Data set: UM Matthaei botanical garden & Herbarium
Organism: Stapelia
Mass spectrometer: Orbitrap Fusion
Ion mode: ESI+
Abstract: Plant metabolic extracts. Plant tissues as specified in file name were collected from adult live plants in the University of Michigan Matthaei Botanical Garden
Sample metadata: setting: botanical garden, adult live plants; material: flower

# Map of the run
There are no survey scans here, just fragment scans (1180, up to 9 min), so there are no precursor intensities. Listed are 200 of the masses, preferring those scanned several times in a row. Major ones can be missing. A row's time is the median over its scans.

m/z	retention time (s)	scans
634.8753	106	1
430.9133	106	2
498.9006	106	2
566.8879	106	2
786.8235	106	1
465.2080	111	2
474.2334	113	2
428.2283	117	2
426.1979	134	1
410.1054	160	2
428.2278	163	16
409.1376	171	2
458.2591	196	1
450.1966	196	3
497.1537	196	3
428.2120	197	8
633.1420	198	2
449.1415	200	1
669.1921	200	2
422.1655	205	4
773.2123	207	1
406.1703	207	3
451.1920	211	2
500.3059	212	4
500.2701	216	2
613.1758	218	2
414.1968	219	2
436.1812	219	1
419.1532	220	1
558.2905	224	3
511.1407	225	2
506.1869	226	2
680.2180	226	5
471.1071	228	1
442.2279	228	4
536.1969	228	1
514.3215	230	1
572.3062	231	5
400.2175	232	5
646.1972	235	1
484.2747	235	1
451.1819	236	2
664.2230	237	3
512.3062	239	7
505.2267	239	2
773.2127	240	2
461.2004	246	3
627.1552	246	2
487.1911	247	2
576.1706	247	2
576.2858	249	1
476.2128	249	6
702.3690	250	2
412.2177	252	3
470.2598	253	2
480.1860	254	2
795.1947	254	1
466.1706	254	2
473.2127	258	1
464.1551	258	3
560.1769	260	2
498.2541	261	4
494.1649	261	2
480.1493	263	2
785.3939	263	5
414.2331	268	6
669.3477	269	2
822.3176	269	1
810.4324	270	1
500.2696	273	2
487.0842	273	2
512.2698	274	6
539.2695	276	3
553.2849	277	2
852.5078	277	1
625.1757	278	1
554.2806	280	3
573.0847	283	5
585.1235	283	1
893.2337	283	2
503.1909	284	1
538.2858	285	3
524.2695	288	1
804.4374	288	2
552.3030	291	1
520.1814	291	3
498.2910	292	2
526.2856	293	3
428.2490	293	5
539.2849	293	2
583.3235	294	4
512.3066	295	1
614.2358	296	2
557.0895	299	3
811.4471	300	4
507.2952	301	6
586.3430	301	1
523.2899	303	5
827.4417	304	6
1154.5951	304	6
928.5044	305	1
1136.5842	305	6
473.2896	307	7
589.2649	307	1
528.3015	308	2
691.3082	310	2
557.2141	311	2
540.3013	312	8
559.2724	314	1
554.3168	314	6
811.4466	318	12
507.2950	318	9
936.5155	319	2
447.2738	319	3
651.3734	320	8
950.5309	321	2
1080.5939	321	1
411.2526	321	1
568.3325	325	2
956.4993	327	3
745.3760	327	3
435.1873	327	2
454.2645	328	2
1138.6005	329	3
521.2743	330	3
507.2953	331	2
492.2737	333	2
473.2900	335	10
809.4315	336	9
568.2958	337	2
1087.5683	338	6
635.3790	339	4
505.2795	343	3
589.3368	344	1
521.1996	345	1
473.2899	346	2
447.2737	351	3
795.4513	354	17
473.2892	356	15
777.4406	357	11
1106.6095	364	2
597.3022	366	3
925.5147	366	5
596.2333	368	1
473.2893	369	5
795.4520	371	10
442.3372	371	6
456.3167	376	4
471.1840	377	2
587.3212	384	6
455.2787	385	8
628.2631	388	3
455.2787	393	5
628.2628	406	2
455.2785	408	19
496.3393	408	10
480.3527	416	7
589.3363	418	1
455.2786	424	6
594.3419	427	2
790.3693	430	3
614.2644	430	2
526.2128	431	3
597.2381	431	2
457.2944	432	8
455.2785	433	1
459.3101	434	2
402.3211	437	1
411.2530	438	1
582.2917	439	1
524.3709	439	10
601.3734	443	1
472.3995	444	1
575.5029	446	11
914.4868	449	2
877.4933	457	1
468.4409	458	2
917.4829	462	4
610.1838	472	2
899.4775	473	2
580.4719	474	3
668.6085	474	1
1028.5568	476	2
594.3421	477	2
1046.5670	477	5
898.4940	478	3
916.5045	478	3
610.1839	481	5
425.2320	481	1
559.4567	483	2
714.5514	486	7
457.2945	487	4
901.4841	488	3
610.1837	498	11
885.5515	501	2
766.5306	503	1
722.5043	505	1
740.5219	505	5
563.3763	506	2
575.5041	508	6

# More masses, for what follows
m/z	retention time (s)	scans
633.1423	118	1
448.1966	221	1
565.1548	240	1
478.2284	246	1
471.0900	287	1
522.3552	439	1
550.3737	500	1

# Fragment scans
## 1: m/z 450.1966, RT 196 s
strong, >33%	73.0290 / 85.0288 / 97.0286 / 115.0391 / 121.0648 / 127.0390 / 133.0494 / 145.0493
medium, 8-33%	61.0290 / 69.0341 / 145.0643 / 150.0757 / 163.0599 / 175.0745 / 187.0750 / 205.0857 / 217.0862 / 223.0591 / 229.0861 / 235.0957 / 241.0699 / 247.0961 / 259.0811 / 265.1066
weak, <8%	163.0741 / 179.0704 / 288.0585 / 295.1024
Fragment formulas: 145.0493 C6H9O4+, 133.0494 C5H9O4+, 121.0648 C8H9O+, 85.0288 C4H5O2+. Tentatively OCC1OC(OCCc2ccc(O)cc2)C(OC2OCC(O)C(O)C2O)C(O)C1O or a related isomer (C19H28O11, [M+NH4]+). Likely class: Organooxygen compounds.
Candidates for C19H28O11 [M+NH4]+, with the chance of each:
  OCC1OC(OCCc2ccc(O)cc2)C(OC2OCC(O)C(O)C2O)C(O)C1O: 0.29
  OCCc1ccc(OC2OC(COC3OCC(O)C(O)C3O)C(O)C(O)C2O)cc1: 0.09
  Oc1ccc(CCOC2OC(COC3OCC(O)C(O)C3O)C(O)C(O)C2O)cc1: 0.08
  Darendoside A, OCC1OC(OCCc2ccc(O)cc2)C(OC2OCC(O)(CO)C2O)C(O)C1O: 0.03
  none of these: 0.51

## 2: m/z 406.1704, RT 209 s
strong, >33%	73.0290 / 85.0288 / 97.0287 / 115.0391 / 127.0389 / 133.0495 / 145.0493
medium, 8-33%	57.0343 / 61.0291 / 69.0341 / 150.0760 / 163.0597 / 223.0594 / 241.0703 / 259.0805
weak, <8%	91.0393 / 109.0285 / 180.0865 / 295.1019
Fragment formulas: 145.0493 C6H9O4+, 133.0495 C5H9O4+, 73.0290 C3H5O2+. Tentatively OC1COC(OCC2OC(Oc3ccccc3)C(O)C(O)C2O)C(O)C1O or a related isomer (C17H24O10, [M+NH4]+).

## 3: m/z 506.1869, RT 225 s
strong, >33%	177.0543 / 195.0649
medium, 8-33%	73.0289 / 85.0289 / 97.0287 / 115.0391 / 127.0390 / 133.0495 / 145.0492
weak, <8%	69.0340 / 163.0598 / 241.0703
Fragment formulas: 195.0649 C10H11O4+, 177.0543 C10H9O3+, 145.0492 C6H9O4+, 133.0495 C5H9O4+, 97.0287 C5H5O2+, 85.0289 C4H5O2+. Likely COc1cc(C=CC(=O)O)ccc1OC1OC(CO)C(O)C(O)C1OC1OCC(O)(CO)C1O or a close isomer (C21H28O13, [M+NH4]+).
Candidates for C21H28O13 [M+NH4]+, with the chance of each:
  COc1cc(C=CC(=O)O)ccc1OC1OC(CO)C(O)C(O)C1OC1OCC(O)(CO)C1O: 0.19
  none of these: 0.81

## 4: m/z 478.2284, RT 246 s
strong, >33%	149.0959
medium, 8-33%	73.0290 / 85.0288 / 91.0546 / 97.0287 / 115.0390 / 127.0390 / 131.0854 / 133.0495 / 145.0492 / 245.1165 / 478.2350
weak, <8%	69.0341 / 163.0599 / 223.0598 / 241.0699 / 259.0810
Tentatively CC(CCc1ccc(O)cc1)OC1OC(COC2OCC(O)(CO)C2O)C(O)C(O)C1O or a related isomer (C21H32O11, [M+NH4]+).

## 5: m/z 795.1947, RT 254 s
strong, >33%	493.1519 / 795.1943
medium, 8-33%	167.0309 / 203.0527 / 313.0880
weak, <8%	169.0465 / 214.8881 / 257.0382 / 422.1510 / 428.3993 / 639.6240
Assigned ions: 203.0527 C6H12NaO6+, 169.0465 C6H10NaO4+, 167.0309 C6H8NaO4+. Tentatively CC1OC(Oc2c(-c3ccc(O)c(O)c3)oc3cc(O)cc(O)c3c2=O)C(O)C(O)C1OC1OC(COC2OC(CO)C(O)C(O)C2O)C(O)C(O)C1O or a related isomer (C33H40O21, [M+Na]+). Likely class: Flavonoids.

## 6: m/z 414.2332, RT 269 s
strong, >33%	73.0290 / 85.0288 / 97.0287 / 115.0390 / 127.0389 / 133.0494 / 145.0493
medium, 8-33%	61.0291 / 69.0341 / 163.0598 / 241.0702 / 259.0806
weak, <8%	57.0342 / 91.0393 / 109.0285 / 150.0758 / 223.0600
Assigned product ions: 145.0493 C6H9O4+, 133.0494 C5H9O4+, 85.0288 C4H5O2+, 73.0290 C3H5O2+. Tentatively hexyl 6-O-pentopyranosylhexopyranoside, CCCCCCOC1OC(COC2OCC(O)C(O)C2O)C(O)C(O)C1O or a related isomer (C17H32O10, [M+NH4]+). Likely class: Fatty Acyls.
Candidates for C17H32O10 [M+NH4]+, with the chance of each:
  hexyl 6-O-pentopyranosylhexopyranoside, CCCCCCOC1OC(COC2OCC(O)C(O)C2O)C(O)C(O)C1O: 0.42
  1-Hexanol arabinosylglucoside, CCCCCCOC1OC(COC2OC(CO)C(O)C2O)C(O)C(O)C1O: 0.09
  none of these: 0.49

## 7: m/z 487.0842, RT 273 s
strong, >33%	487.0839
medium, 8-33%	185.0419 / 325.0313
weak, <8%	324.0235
Precursor loses C6H10O5 to 325.0313. Assigned ions: 325.0313 C15H10NaO7+, 185.0419 C6H10NaO5+. Tentatively Hyperoside, O=c1c(OC2OC(CO)C(O)C(O)C2O)c(-c2ccc(O)c(O)c2)oc2cc(O)cc(O)c12 or a related isomer (C21H20O12, [M+Na]+). Likely class: Flavonoids.

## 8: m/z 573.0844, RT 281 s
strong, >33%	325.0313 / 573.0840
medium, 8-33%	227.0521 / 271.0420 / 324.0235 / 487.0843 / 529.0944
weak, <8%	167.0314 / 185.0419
The precursor loses CO2 (carbon dioxide) to 529.0944. Level 3: C24H22O15 | [M+Na]+ | Quercetin 3-O-malonylglucoside or isomer | O=C(O)CC(=O)OCC1OC(Oc2c(-c3ccc(O)c(O)c3)oc3cc(O)cc(O)c3c2=O)C(O)C(O)C1O. (Phenylpropanoids and polyketides / Flavonoids)

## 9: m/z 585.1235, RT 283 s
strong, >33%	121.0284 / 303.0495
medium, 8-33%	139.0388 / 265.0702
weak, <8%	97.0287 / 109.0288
Peaks explained: 303.0495 C15H11O7+, 139.0388 C7H7O3+, 121.0284 C7H5O2+. Tentatively quercetin 3-(6''-p-hydroxybenzoylgalactoside), O=C(OCC1OC(Oc2c(-c3ccc(O)c(O)c3)oc3cc(O)cc(O)c3c2=O)C(O)C(O)C1O)c1ccc(O)cc1 or a related isomer (C28H24O14, [M+H]+). Likely class: Flavonoids.
Candidates for C28H24O14 [M+H]+, with the chance of each:
  quercetin 3-(6''-p-hydroxybenzoylgalactoside), O=C(OCC1OC(Oc2c(-c3ccc(O)c(O)c3)oc3cc(O)cc(O)c3c2=O)C(O)C(O)C1O)c1ccc(O)cc1: 0.35
  none of these: 0.65

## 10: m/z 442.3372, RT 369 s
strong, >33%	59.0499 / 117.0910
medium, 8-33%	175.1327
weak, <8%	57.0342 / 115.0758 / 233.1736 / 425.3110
Peaks explained: 175.1327 C9H19O3+, 117.0910 C6H13O2+, 59.0499 C3H7O+, 57.0342 C3H5O+. Likely PPG (7), CC(O)COC(C)COC(C)COC(C)COC(C)COC(C)COC(C)CO (C21H44O8, [M+NH4]+). Likely class: Organooxygen compounds.
Candidates for C21H44O8 [M+NH4]+, with the chance of each:
  PPG (7), CC(O)COC(C)COC(C)COC(C)COC(C)COC(C)COC(C)CO: 0.86
  CC(O)COCC(C)OCC(C)OCC(C)OCC(C)OCC(C)OCC(C)O: 0.03
  none of these: 0.11

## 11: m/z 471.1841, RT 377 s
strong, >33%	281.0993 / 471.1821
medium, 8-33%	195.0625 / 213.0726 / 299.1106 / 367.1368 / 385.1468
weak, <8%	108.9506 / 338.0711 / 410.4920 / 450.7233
Peaks explained: 367.1368 C16H24NaO8+, 299.1106 C12H20NaO7+, 281.0993 C12H18NaO6+. Likely CC(O)CC(=O)OC(C)CC(=O)OC(C)CC(=O)OC(C)CC(=O)OC(C)CC(=O)O (C20H32O11, [M+Na]+). Likely class: Carboxylic acids and derivatives.
Candidates for C20H32O11 [M+Na]+, with the chance of each:
  CC(O)CC(=O)OC(C)CC(=O)OC(C)CC(=O)OC(C)CC(=O)OC(C)CC(=O)O: 0.78
  none of these: 0.22

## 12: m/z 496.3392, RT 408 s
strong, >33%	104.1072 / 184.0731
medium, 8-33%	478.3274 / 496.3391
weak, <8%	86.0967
[M+H]+ of LPC 16:0, C24H50NO7P (rule-based lipid annotation).

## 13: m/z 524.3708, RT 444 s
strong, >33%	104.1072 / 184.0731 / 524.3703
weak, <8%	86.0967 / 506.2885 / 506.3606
Fragments: 506.3606 C26H53NO6P+, 184.0731 C5H15NO4P+, 104.1072 C5H14NO+. Fragments are those of a lysophosphatidylcholine. Mass fits LPC 18:0, C26H54NO7P, as [M+H]+.

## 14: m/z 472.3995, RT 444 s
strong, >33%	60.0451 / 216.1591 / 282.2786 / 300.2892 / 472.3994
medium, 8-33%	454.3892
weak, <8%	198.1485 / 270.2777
Precursor loses H2O to 454.3892. Assigned ions: 216.1591 C11H22NO3+, 60.0451 C2H6NO+. Tentatively the lipid Cer 27:1;O4 (C27H53NO5, [M+H]+).

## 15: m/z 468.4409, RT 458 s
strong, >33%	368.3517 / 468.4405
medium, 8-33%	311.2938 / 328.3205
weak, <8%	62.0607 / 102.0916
Assigned ions: 368.3517 C23H46NO2+, 328.3205 C20H42NO2+, 311.2938 C20H39O2+. Likely CCCCCCCCCCCCCCCCCC(=O)OCCN1C(C)(C)CC(O)CC1(C)C or a close isomer (C29H57NO3, [M+H]+). Likely class: Fatty Acyls.

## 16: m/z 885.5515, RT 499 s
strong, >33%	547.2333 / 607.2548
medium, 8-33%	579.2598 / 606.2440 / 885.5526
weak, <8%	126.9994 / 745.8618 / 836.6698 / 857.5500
Assigned ions: 607.2548 C35H35N4O6+, 547.2333 C33H31N4O4+. Tentatively Pheophytin-b, C=Cc1c(C)c2cc3nc(c4c5[nH]c(cc6nc(cc1[nH]2)C(C=O)=C6CC)c(C)c5C(=O)C4C(=O)OC)C(CCC(=O)OCC=C(C)CCCC(C)CCCC(C)CCCC(C)C)C3C or a related isomer (C55H72N4O6, [M+H]+). Likely class: Tetrapyrroles and derivatives.

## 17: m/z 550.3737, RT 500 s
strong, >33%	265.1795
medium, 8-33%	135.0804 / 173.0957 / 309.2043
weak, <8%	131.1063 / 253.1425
Fragment formulas: 265.1795 C16H25O3+, 253.1425 C14H21O4+, 173.0957 C12H13O+, 135.0804 C9H11O+, 131.1063 C7H15O2+. [M+NH4]+ of C31H48O7; best candidate, uncertain: CCCCOCCOCC(O)COc1ccc(C(C)(C)c2ccc(OCC(O)COCCCC)cc2)cc1. Likely class: Benzene and substituted derivatives.
Candidates for C31H48O7 [M+NH4]+, with the chance of each:
  CCCCOCCOCC(O)COc1ccc(C(C)(C)c2ccc(OCC(O)COCCCC)cc2)cc1: 0.65
  CC(C)COCCOCC(O)COc1ccc(C(C)(C)c2ccc(OCC(O)COCC(C)C)cc2)cc1 (in silico): 0.03
  none of these: 0.32

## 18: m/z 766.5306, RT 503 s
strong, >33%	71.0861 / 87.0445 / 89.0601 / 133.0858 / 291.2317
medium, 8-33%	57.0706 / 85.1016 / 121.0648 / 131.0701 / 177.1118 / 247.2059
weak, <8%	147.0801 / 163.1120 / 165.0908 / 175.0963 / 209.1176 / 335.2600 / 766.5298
Assigned ions: 291.2317 C19H31O2+, 177.1118 C8H17O4+, 133.0858 C6H13O3+, 89.0601 C4H9O2+, 87.0445 C4H7O2+, 71.0861 C5H11+. Tentatively CCCCCCCCCc1ccc(OCCOCCOCCOCCOCCOCCOCCOCCOCCOCCOCCOCCO)cc1 or a related isomer (C39H72O13, [M+NH4]+). Likely class: Phenol ethers.
Candidates for C39H72O13 [M+NH4]+, with the chance of each:
  CCCCCCCCCc1ccc(OCCOCCOCCOCCOCCOCCOCCOCCOCCOCCOCCOCCO)cc1: 0.34
  CCCCCCC(C)(C)c1ccc(OCCOCCOCCOCCOCCOCCOCCOCCOCCOCCOCCOCCO)cc1: 0.10
  CCC(C)CCC(CC)c1ccc(OCCOCCOCCOCCOCCOCCOCCOCCOCCOCCOCCOCCO)cc1: 0.06
  CCCCC(CCCC)c1ccc(OCCOCCOCCOCCOCCOCCOCCOCCOCCOCCOCCOCCO)cc1: 0.03
  none of these: 0.47

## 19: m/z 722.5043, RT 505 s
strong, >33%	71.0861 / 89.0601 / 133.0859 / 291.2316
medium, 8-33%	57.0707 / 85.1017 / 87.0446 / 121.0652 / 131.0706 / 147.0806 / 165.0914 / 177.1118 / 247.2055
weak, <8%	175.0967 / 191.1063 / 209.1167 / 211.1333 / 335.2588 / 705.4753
Fragments: 133.0859 C6H13O3+, 89.0601 C4H9O2+. Tentatively CCCCCCCCCc1ccc(OCCOCCOCCOCCOCCOCCOCCOCCOCCOCCOCCO)cc1 or a related isomer (C37H68O12, [M+NH4]+). Likely class: Phenol ethers.
Candidates for C37H68O12 [M+NH4]+, with the chance of each:
  CCCCCCCCCc1ccc(OCCOCCOCCOCCOCCOCCOCCOCCOCCOCCOCCO)cc1: 0.37
  CCCCCCC(C)(C)c1ccc(OCCOCCOCCOCCOCCOCCOCCOCCOCCOCCOCCO)cc1: 0.11
  CCC(C)CCC(CC)c1ccc(OCCOCCOCCOCCOCCOCCOCCOCCOCCOCCOCCO)cc1: 0.06
  none of these: 0.46

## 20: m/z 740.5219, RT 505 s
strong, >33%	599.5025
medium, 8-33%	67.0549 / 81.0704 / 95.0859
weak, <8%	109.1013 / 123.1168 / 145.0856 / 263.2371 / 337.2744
Peaks explained: 599.5025 C39H67O4+, 337.2744 C21H37O3+, 263.2371 C18H31O+, 95.0859 C7H11+, 81.0704 C6H9+, 67.0549 C5H7+. PE 36:4, C41H74NO8P, [M+H]+; phosphatidylethanolamine by its class-specific fragments.

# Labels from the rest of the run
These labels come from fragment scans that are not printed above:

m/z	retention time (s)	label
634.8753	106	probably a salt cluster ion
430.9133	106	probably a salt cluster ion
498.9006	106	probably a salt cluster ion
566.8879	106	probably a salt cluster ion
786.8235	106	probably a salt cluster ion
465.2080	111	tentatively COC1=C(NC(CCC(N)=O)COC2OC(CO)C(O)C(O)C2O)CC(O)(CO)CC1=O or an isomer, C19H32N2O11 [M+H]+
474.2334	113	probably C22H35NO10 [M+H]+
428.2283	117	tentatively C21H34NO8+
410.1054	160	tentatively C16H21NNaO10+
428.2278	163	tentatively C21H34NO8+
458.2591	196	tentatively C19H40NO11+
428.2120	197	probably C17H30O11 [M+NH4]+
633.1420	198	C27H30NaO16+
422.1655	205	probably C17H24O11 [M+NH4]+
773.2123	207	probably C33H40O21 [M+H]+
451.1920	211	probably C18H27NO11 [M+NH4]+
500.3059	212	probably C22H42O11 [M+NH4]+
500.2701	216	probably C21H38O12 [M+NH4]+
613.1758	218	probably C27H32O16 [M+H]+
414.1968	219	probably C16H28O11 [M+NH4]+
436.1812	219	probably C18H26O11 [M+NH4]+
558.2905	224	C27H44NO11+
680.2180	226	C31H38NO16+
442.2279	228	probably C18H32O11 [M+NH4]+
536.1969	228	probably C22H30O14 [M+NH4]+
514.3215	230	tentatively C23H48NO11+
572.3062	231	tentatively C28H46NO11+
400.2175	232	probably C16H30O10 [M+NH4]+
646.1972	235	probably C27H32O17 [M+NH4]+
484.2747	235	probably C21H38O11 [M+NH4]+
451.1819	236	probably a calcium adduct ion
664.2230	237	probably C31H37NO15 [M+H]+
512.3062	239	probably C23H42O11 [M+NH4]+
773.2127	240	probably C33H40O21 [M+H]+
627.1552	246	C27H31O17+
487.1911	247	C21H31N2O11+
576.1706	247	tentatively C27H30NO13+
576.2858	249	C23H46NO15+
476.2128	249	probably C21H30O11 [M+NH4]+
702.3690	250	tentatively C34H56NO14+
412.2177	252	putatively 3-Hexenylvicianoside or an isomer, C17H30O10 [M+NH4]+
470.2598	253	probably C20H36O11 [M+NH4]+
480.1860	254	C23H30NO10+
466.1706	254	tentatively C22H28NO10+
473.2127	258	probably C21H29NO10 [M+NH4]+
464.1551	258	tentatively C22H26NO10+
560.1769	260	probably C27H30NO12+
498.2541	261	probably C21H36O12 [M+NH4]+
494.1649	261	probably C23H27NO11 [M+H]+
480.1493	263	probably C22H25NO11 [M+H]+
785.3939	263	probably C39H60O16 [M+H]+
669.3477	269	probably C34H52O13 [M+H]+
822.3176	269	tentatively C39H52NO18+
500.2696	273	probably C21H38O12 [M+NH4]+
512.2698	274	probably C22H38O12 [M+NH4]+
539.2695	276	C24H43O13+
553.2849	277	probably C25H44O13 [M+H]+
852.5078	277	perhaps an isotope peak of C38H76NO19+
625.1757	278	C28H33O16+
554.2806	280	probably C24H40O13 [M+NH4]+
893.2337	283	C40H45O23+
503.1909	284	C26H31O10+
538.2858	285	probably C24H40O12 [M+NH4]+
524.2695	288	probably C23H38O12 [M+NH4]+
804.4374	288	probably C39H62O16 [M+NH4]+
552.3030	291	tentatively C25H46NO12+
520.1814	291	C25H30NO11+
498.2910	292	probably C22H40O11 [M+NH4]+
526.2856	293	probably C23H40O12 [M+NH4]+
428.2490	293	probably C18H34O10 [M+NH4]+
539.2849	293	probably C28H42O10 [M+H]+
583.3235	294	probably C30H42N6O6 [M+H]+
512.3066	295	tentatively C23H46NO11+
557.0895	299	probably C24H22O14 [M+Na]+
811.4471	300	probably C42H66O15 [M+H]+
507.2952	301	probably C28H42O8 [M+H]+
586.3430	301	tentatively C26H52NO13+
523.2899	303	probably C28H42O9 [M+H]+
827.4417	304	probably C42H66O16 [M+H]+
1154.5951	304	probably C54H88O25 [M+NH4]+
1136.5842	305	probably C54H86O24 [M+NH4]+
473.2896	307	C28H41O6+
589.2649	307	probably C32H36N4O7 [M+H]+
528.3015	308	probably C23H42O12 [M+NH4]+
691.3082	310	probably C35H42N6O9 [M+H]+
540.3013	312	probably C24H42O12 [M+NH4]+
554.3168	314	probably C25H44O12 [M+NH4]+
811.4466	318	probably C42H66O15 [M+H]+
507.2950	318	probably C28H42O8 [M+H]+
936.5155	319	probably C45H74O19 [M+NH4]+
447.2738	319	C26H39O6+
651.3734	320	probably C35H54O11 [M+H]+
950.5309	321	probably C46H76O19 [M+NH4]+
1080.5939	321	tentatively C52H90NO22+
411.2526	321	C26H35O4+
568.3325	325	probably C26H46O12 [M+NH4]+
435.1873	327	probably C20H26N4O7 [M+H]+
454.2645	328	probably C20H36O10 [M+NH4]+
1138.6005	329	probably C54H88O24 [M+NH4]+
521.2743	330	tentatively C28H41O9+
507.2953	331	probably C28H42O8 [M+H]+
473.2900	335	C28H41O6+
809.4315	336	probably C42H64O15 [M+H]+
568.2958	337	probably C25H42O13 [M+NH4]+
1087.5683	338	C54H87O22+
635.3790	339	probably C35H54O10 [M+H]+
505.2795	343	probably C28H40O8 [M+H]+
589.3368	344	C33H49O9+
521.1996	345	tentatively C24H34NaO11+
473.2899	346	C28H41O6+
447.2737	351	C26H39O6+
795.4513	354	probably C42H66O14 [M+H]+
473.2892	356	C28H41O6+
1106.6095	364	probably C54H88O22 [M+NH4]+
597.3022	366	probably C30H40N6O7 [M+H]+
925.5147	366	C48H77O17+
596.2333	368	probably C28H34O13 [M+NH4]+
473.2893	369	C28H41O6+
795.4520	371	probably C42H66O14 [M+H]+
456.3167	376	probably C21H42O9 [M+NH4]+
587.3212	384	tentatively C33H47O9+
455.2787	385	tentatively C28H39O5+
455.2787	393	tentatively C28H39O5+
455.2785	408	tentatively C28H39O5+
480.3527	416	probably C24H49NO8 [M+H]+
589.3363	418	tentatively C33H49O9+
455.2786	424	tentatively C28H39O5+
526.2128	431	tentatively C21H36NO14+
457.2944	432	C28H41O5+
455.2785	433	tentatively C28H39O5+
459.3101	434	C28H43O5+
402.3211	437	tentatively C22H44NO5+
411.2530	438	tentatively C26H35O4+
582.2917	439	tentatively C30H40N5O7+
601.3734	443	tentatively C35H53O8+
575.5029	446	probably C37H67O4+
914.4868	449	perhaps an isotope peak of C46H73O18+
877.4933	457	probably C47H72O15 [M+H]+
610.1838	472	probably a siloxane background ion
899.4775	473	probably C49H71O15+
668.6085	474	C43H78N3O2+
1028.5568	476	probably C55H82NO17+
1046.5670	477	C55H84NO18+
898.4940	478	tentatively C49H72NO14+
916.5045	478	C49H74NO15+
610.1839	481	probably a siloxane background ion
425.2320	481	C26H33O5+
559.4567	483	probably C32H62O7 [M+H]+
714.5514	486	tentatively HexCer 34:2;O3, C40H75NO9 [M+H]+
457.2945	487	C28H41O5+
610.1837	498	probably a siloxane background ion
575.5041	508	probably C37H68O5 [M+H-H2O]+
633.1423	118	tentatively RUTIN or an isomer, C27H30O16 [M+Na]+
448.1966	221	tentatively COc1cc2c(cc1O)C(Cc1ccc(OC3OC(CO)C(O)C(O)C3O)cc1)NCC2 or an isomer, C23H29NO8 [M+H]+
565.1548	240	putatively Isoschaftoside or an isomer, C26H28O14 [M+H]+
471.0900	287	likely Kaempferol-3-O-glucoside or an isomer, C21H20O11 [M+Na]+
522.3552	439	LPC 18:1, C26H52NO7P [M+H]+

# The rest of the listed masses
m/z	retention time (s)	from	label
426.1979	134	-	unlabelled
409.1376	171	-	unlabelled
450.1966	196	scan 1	tentatively OCC1OC(OCCc2ccc(O)cc2)C(OC2OCC(O)C(O)C2O)C(O)C1O or an isomer, C19H28O11 [M+NH4]+
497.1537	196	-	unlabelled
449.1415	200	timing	probably [M+K]+ of the molecule that gives 428.2120 (C17H30O11)
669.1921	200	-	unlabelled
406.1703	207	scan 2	tentatively OC1COC(OCC2OC(Oc3ccccc3)C(O)C(O)C2O)C(O)C1O or an isomer, C17H24O10 [M+NH4]+
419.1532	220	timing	probably [M+Na]+ of the molecule that gives 414.1968 (C16H28O11)
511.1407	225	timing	probably [M+Na]+ of the molecule that gives 506.1869 (C21H28O13)
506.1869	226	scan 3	likely COc1cc(C=CC(=O)O)ccc1OC1OC(CO)C(O)C(O)C1OC1OCC(O)(CO)C1O or an isomer, C21H28O13 [M+NH4]+
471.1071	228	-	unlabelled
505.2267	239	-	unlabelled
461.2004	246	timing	probably [M+H]+ of the molecule that gives 478.2284 (C21H32O11)
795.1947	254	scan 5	tentatively CC1OC(Oc2c(-c3ccc(O)c(O)c3)oc3cc(O)cc(O)c3c2=O)C(O)C(O)C1OC1OC(COC2OC(CO)C(O)C(O)C2O)C(O)C(O)C1O or an isomer, C33H40O21 [M+Na]+
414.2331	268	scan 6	tentatively hexyl 6-O-pentopyranosylhexopyranoside or an isomer, C17H32O10 [M+NH4]+
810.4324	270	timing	probably [2M+NH4]+ of the molecule that gives 414.2331 (tentatively hexyl 6-O-pentopyranosylhexopyranoside or an isomer)
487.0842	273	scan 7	tentatively Hyperoside or an isomer, C21H20O12 [M+Na]+
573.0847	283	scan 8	tentatively Quercetin 3-O-malonylglucoside or an isomer, C24H22O15 [M+Na]+
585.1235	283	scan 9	tentatively quercetin 3-(6''-p-hydroxybenzoylgalactoside) or an isomer, C28H24O14 [M+H]+
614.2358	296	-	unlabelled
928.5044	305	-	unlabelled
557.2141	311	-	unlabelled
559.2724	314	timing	probably [M+Na]+ of the molecule that gives 554.3168 (C25H44O12)
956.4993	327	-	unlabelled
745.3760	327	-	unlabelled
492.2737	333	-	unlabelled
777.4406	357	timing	probably [M+H-H2O]+ of the molecule that gives 795.4513 (C42H66O14)
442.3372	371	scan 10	likely PPG (7), C21H44O8 [M+NH4]+, usually a lab contaminant
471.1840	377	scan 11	likely CC(O)CC(=O)OC(C)CC(=O)OC(C)CC(=O)OC(C)CC(=O)OC(C)CC(=O)O, C20H32O11 [M+Na]+
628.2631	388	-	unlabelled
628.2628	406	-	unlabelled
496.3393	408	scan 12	LPC 16:0, C24H50NO7P [M+H]+
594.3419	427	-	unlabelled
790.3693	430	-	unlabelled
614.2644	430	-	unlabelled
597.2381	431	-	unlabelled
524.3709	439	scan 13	LPC 18:0, C26H54NO7P [M+H]+
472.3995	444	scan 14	tentatively Cer 27:1;O4, C27H53NO5 [M+H]+
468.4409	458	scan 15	likely CCCCCCCCCCCCCCCCCC(=O)OCCN1C(C)(C)CC(O)CC1(C)C or an isomer, C29H57NO3 [M+H]+, usually a lab contaminant
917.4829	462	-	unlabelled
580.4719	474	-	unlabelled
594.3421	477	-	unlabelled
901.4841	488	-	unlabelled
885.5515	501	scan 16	tentatively Pheophytin-b or an isomer, C55H72N4O6 [M+H]+
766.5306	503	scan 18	tentatively CCCCCCCCCc1ccc(OCCOCCOCCOCCOCCOCCOCCOCCOCCOCCOCCOCCO)cc1 or an isomer, C39H72O13 [M+NH4]+, usually a lab contaminant
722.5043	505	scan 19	tentatively CCCCCCCCCc1ccc(OCCOCCOCCOCCOCCOCCOCCOCCOCCOCCOCCO)cc1 or an isomer, C37H68O12 [M+NH4]+, usually a lab contaminant
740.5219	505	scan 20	PE 36:4, C41H74NO8P [M+H]+
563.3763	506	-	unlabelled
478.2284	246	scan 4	tentatively CC(CCc1ccc(O)cc1)OC1OC(COC2OCC(O)(CO)C2O)C(O)C(O)C1O or an isomer, C21H32O11 [M+NH4]+
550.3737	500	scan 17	tentatively CCCCOCCOCC(O)COc1ccc(C(C)(C)c2ccc(OCC(O)COCCCC)cc2)cc1, C31H48O7 [M+NH4]+, usually a lab contaminant

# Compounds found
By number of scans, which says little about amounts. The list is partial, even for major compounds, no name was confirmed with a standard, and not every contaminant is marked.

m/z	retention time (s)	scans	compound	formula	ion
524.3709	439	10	LPC 18:0	C26H54NO7P	[M+H]+
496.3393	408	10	LPC 16:0	C24H50NO7P	[M+H]+
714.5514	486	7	tentatively HexCer 34:2;O3	C40H75NO9	[M+H]+
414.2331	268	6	tentatively hexyl 6-O-pentopyranosylhexopyranoside or an isomer	C17H32O10	[M+NH4]+
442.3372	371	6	likely PPG (7), usually a lab contaminant	C21H44O8	[M+NH4]+
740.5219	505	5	PE 36:4	C41H74NO8P	[M+H]+
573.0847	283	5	tentatively Quercetin 3-O-malonylglucoside or an isomer	C24H22O15	[M+Na]+
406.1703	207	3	tentatively OC1COC(OCC2OC(Oc3ccccc3)C(O)C(O)C2O)C(O)C1O or an isomer	C17H24O10	[M+NH4]+
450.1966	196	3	tentatively OCC1OC(OCCc2ccc(O)cc2)C(OC2OCC(O)C(O)C2O)C(O)C1O or an isomer	C19H28O11	[M+NH4]+
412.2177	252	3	putatively 3-Hexenylvicianoside or an isomer	C17H30O10	[M+NH4]+
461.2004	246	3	tentatively CC(CCc1ccc(O)cc1)OC1OC(COC2OCC(O)(CO)C2O)C(O)C(O)C1O or an isomer	C21H32O11	probably [M+H]+
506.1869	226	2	likely COc1cc(C=CC(=O)O)ccc1OC1OC(CO)C(O)C(O)C1OC1OCC(O)(CO)C1O or an isomer	C21H28O13	[M+NH4]+
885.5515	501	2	tentatively Pheophytin-b or an isomer	C55H72N4O6	[M+H]+
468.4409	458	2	likely CCCCCCCCCCCCCCCCCC(=O)OCCN1C(C)(C)CC(O)CC1(C)C or an isomer, usually a lab contaminant	C29H57NO3	[M+H]+
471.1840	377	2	likely CC(O)CC(=O)OC(C)CC(=O)OC(C)CC(=O)OC(C)CC(=O)OC(C)CC(=O)O	C20H32O11	[M+Na]+
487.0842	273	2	tentatively Hyperoside or an isomer	C21H20O12	[M+Na]+
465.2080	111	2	tentatively COC1=C(NC(CCC(N)=O)COC2OC(CO)C(O)C(O)C2O)CC(O)(CO)CC1=O or an isomer	C19H32N2O11	[M+H]+
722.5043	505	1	tentatively CCCCCCCCCc1ccc(OCCOCCOCCOCCOCCOCCOCCOCCOCCOCCOCCO)cc1 or an isomer, usually a lab contaminant	C37H68O12	[M+NH4]+
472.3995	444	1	tentatively Cer 27:1;O4	C27H53NO5	[M+H]+
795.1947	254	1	tentatively CC1OC(Oc2c(-c3ccc(O)c(O)c3)oc3cc(O)cc(O)c3c2=O)C(O)C(O)C1OC1OC(COC2OC(CO)C(O)C(O)C2O)C(O)C(O)C1O or an isomer	C33H40O21	[M+Na]+
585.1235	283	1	tentatively quercetin 3-(6''-p-hydroxybenzoylgalactoside) or an isomer	C28H24O14	[M+H]+
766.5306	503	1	tentatively CCCCCCCCCc1ccc(OCCOCCOCCOCCOCCOCCOCCOCCOCCOCCOCCOCCO)cc1 or an isomer, usually a lab contaminant	C39H72O13	[M+NH4]+
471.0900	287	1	likely Kaempferol-3-O-glucoside or an isomer	C21H20O11	[M+Na]+
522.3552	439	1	LPC 18:1	C26H52NO7P	[M+H]+
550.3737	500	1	tentatively CCCCOCCOCC(O)COc1ccc(C(C)(C)c2ccc(OCC(O)COCCCC)cc2)cc1, usually a lab contaminant	C31H48O7	[M+NH4]+
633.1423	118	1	tentatively RUTIN or an isomer	C27H30O16	[M+Na]+
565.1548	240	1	putatively Isoschaftoside or an isomer	C26H28O14	[M+H]+
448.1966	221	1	tentatively COc1cc2c(cc1O)C(Cc1ccc(OC3OC(CO)C(O)C(O)C3O)cc1)NCC2 or an isomer	C23H29NO8	[M+H]+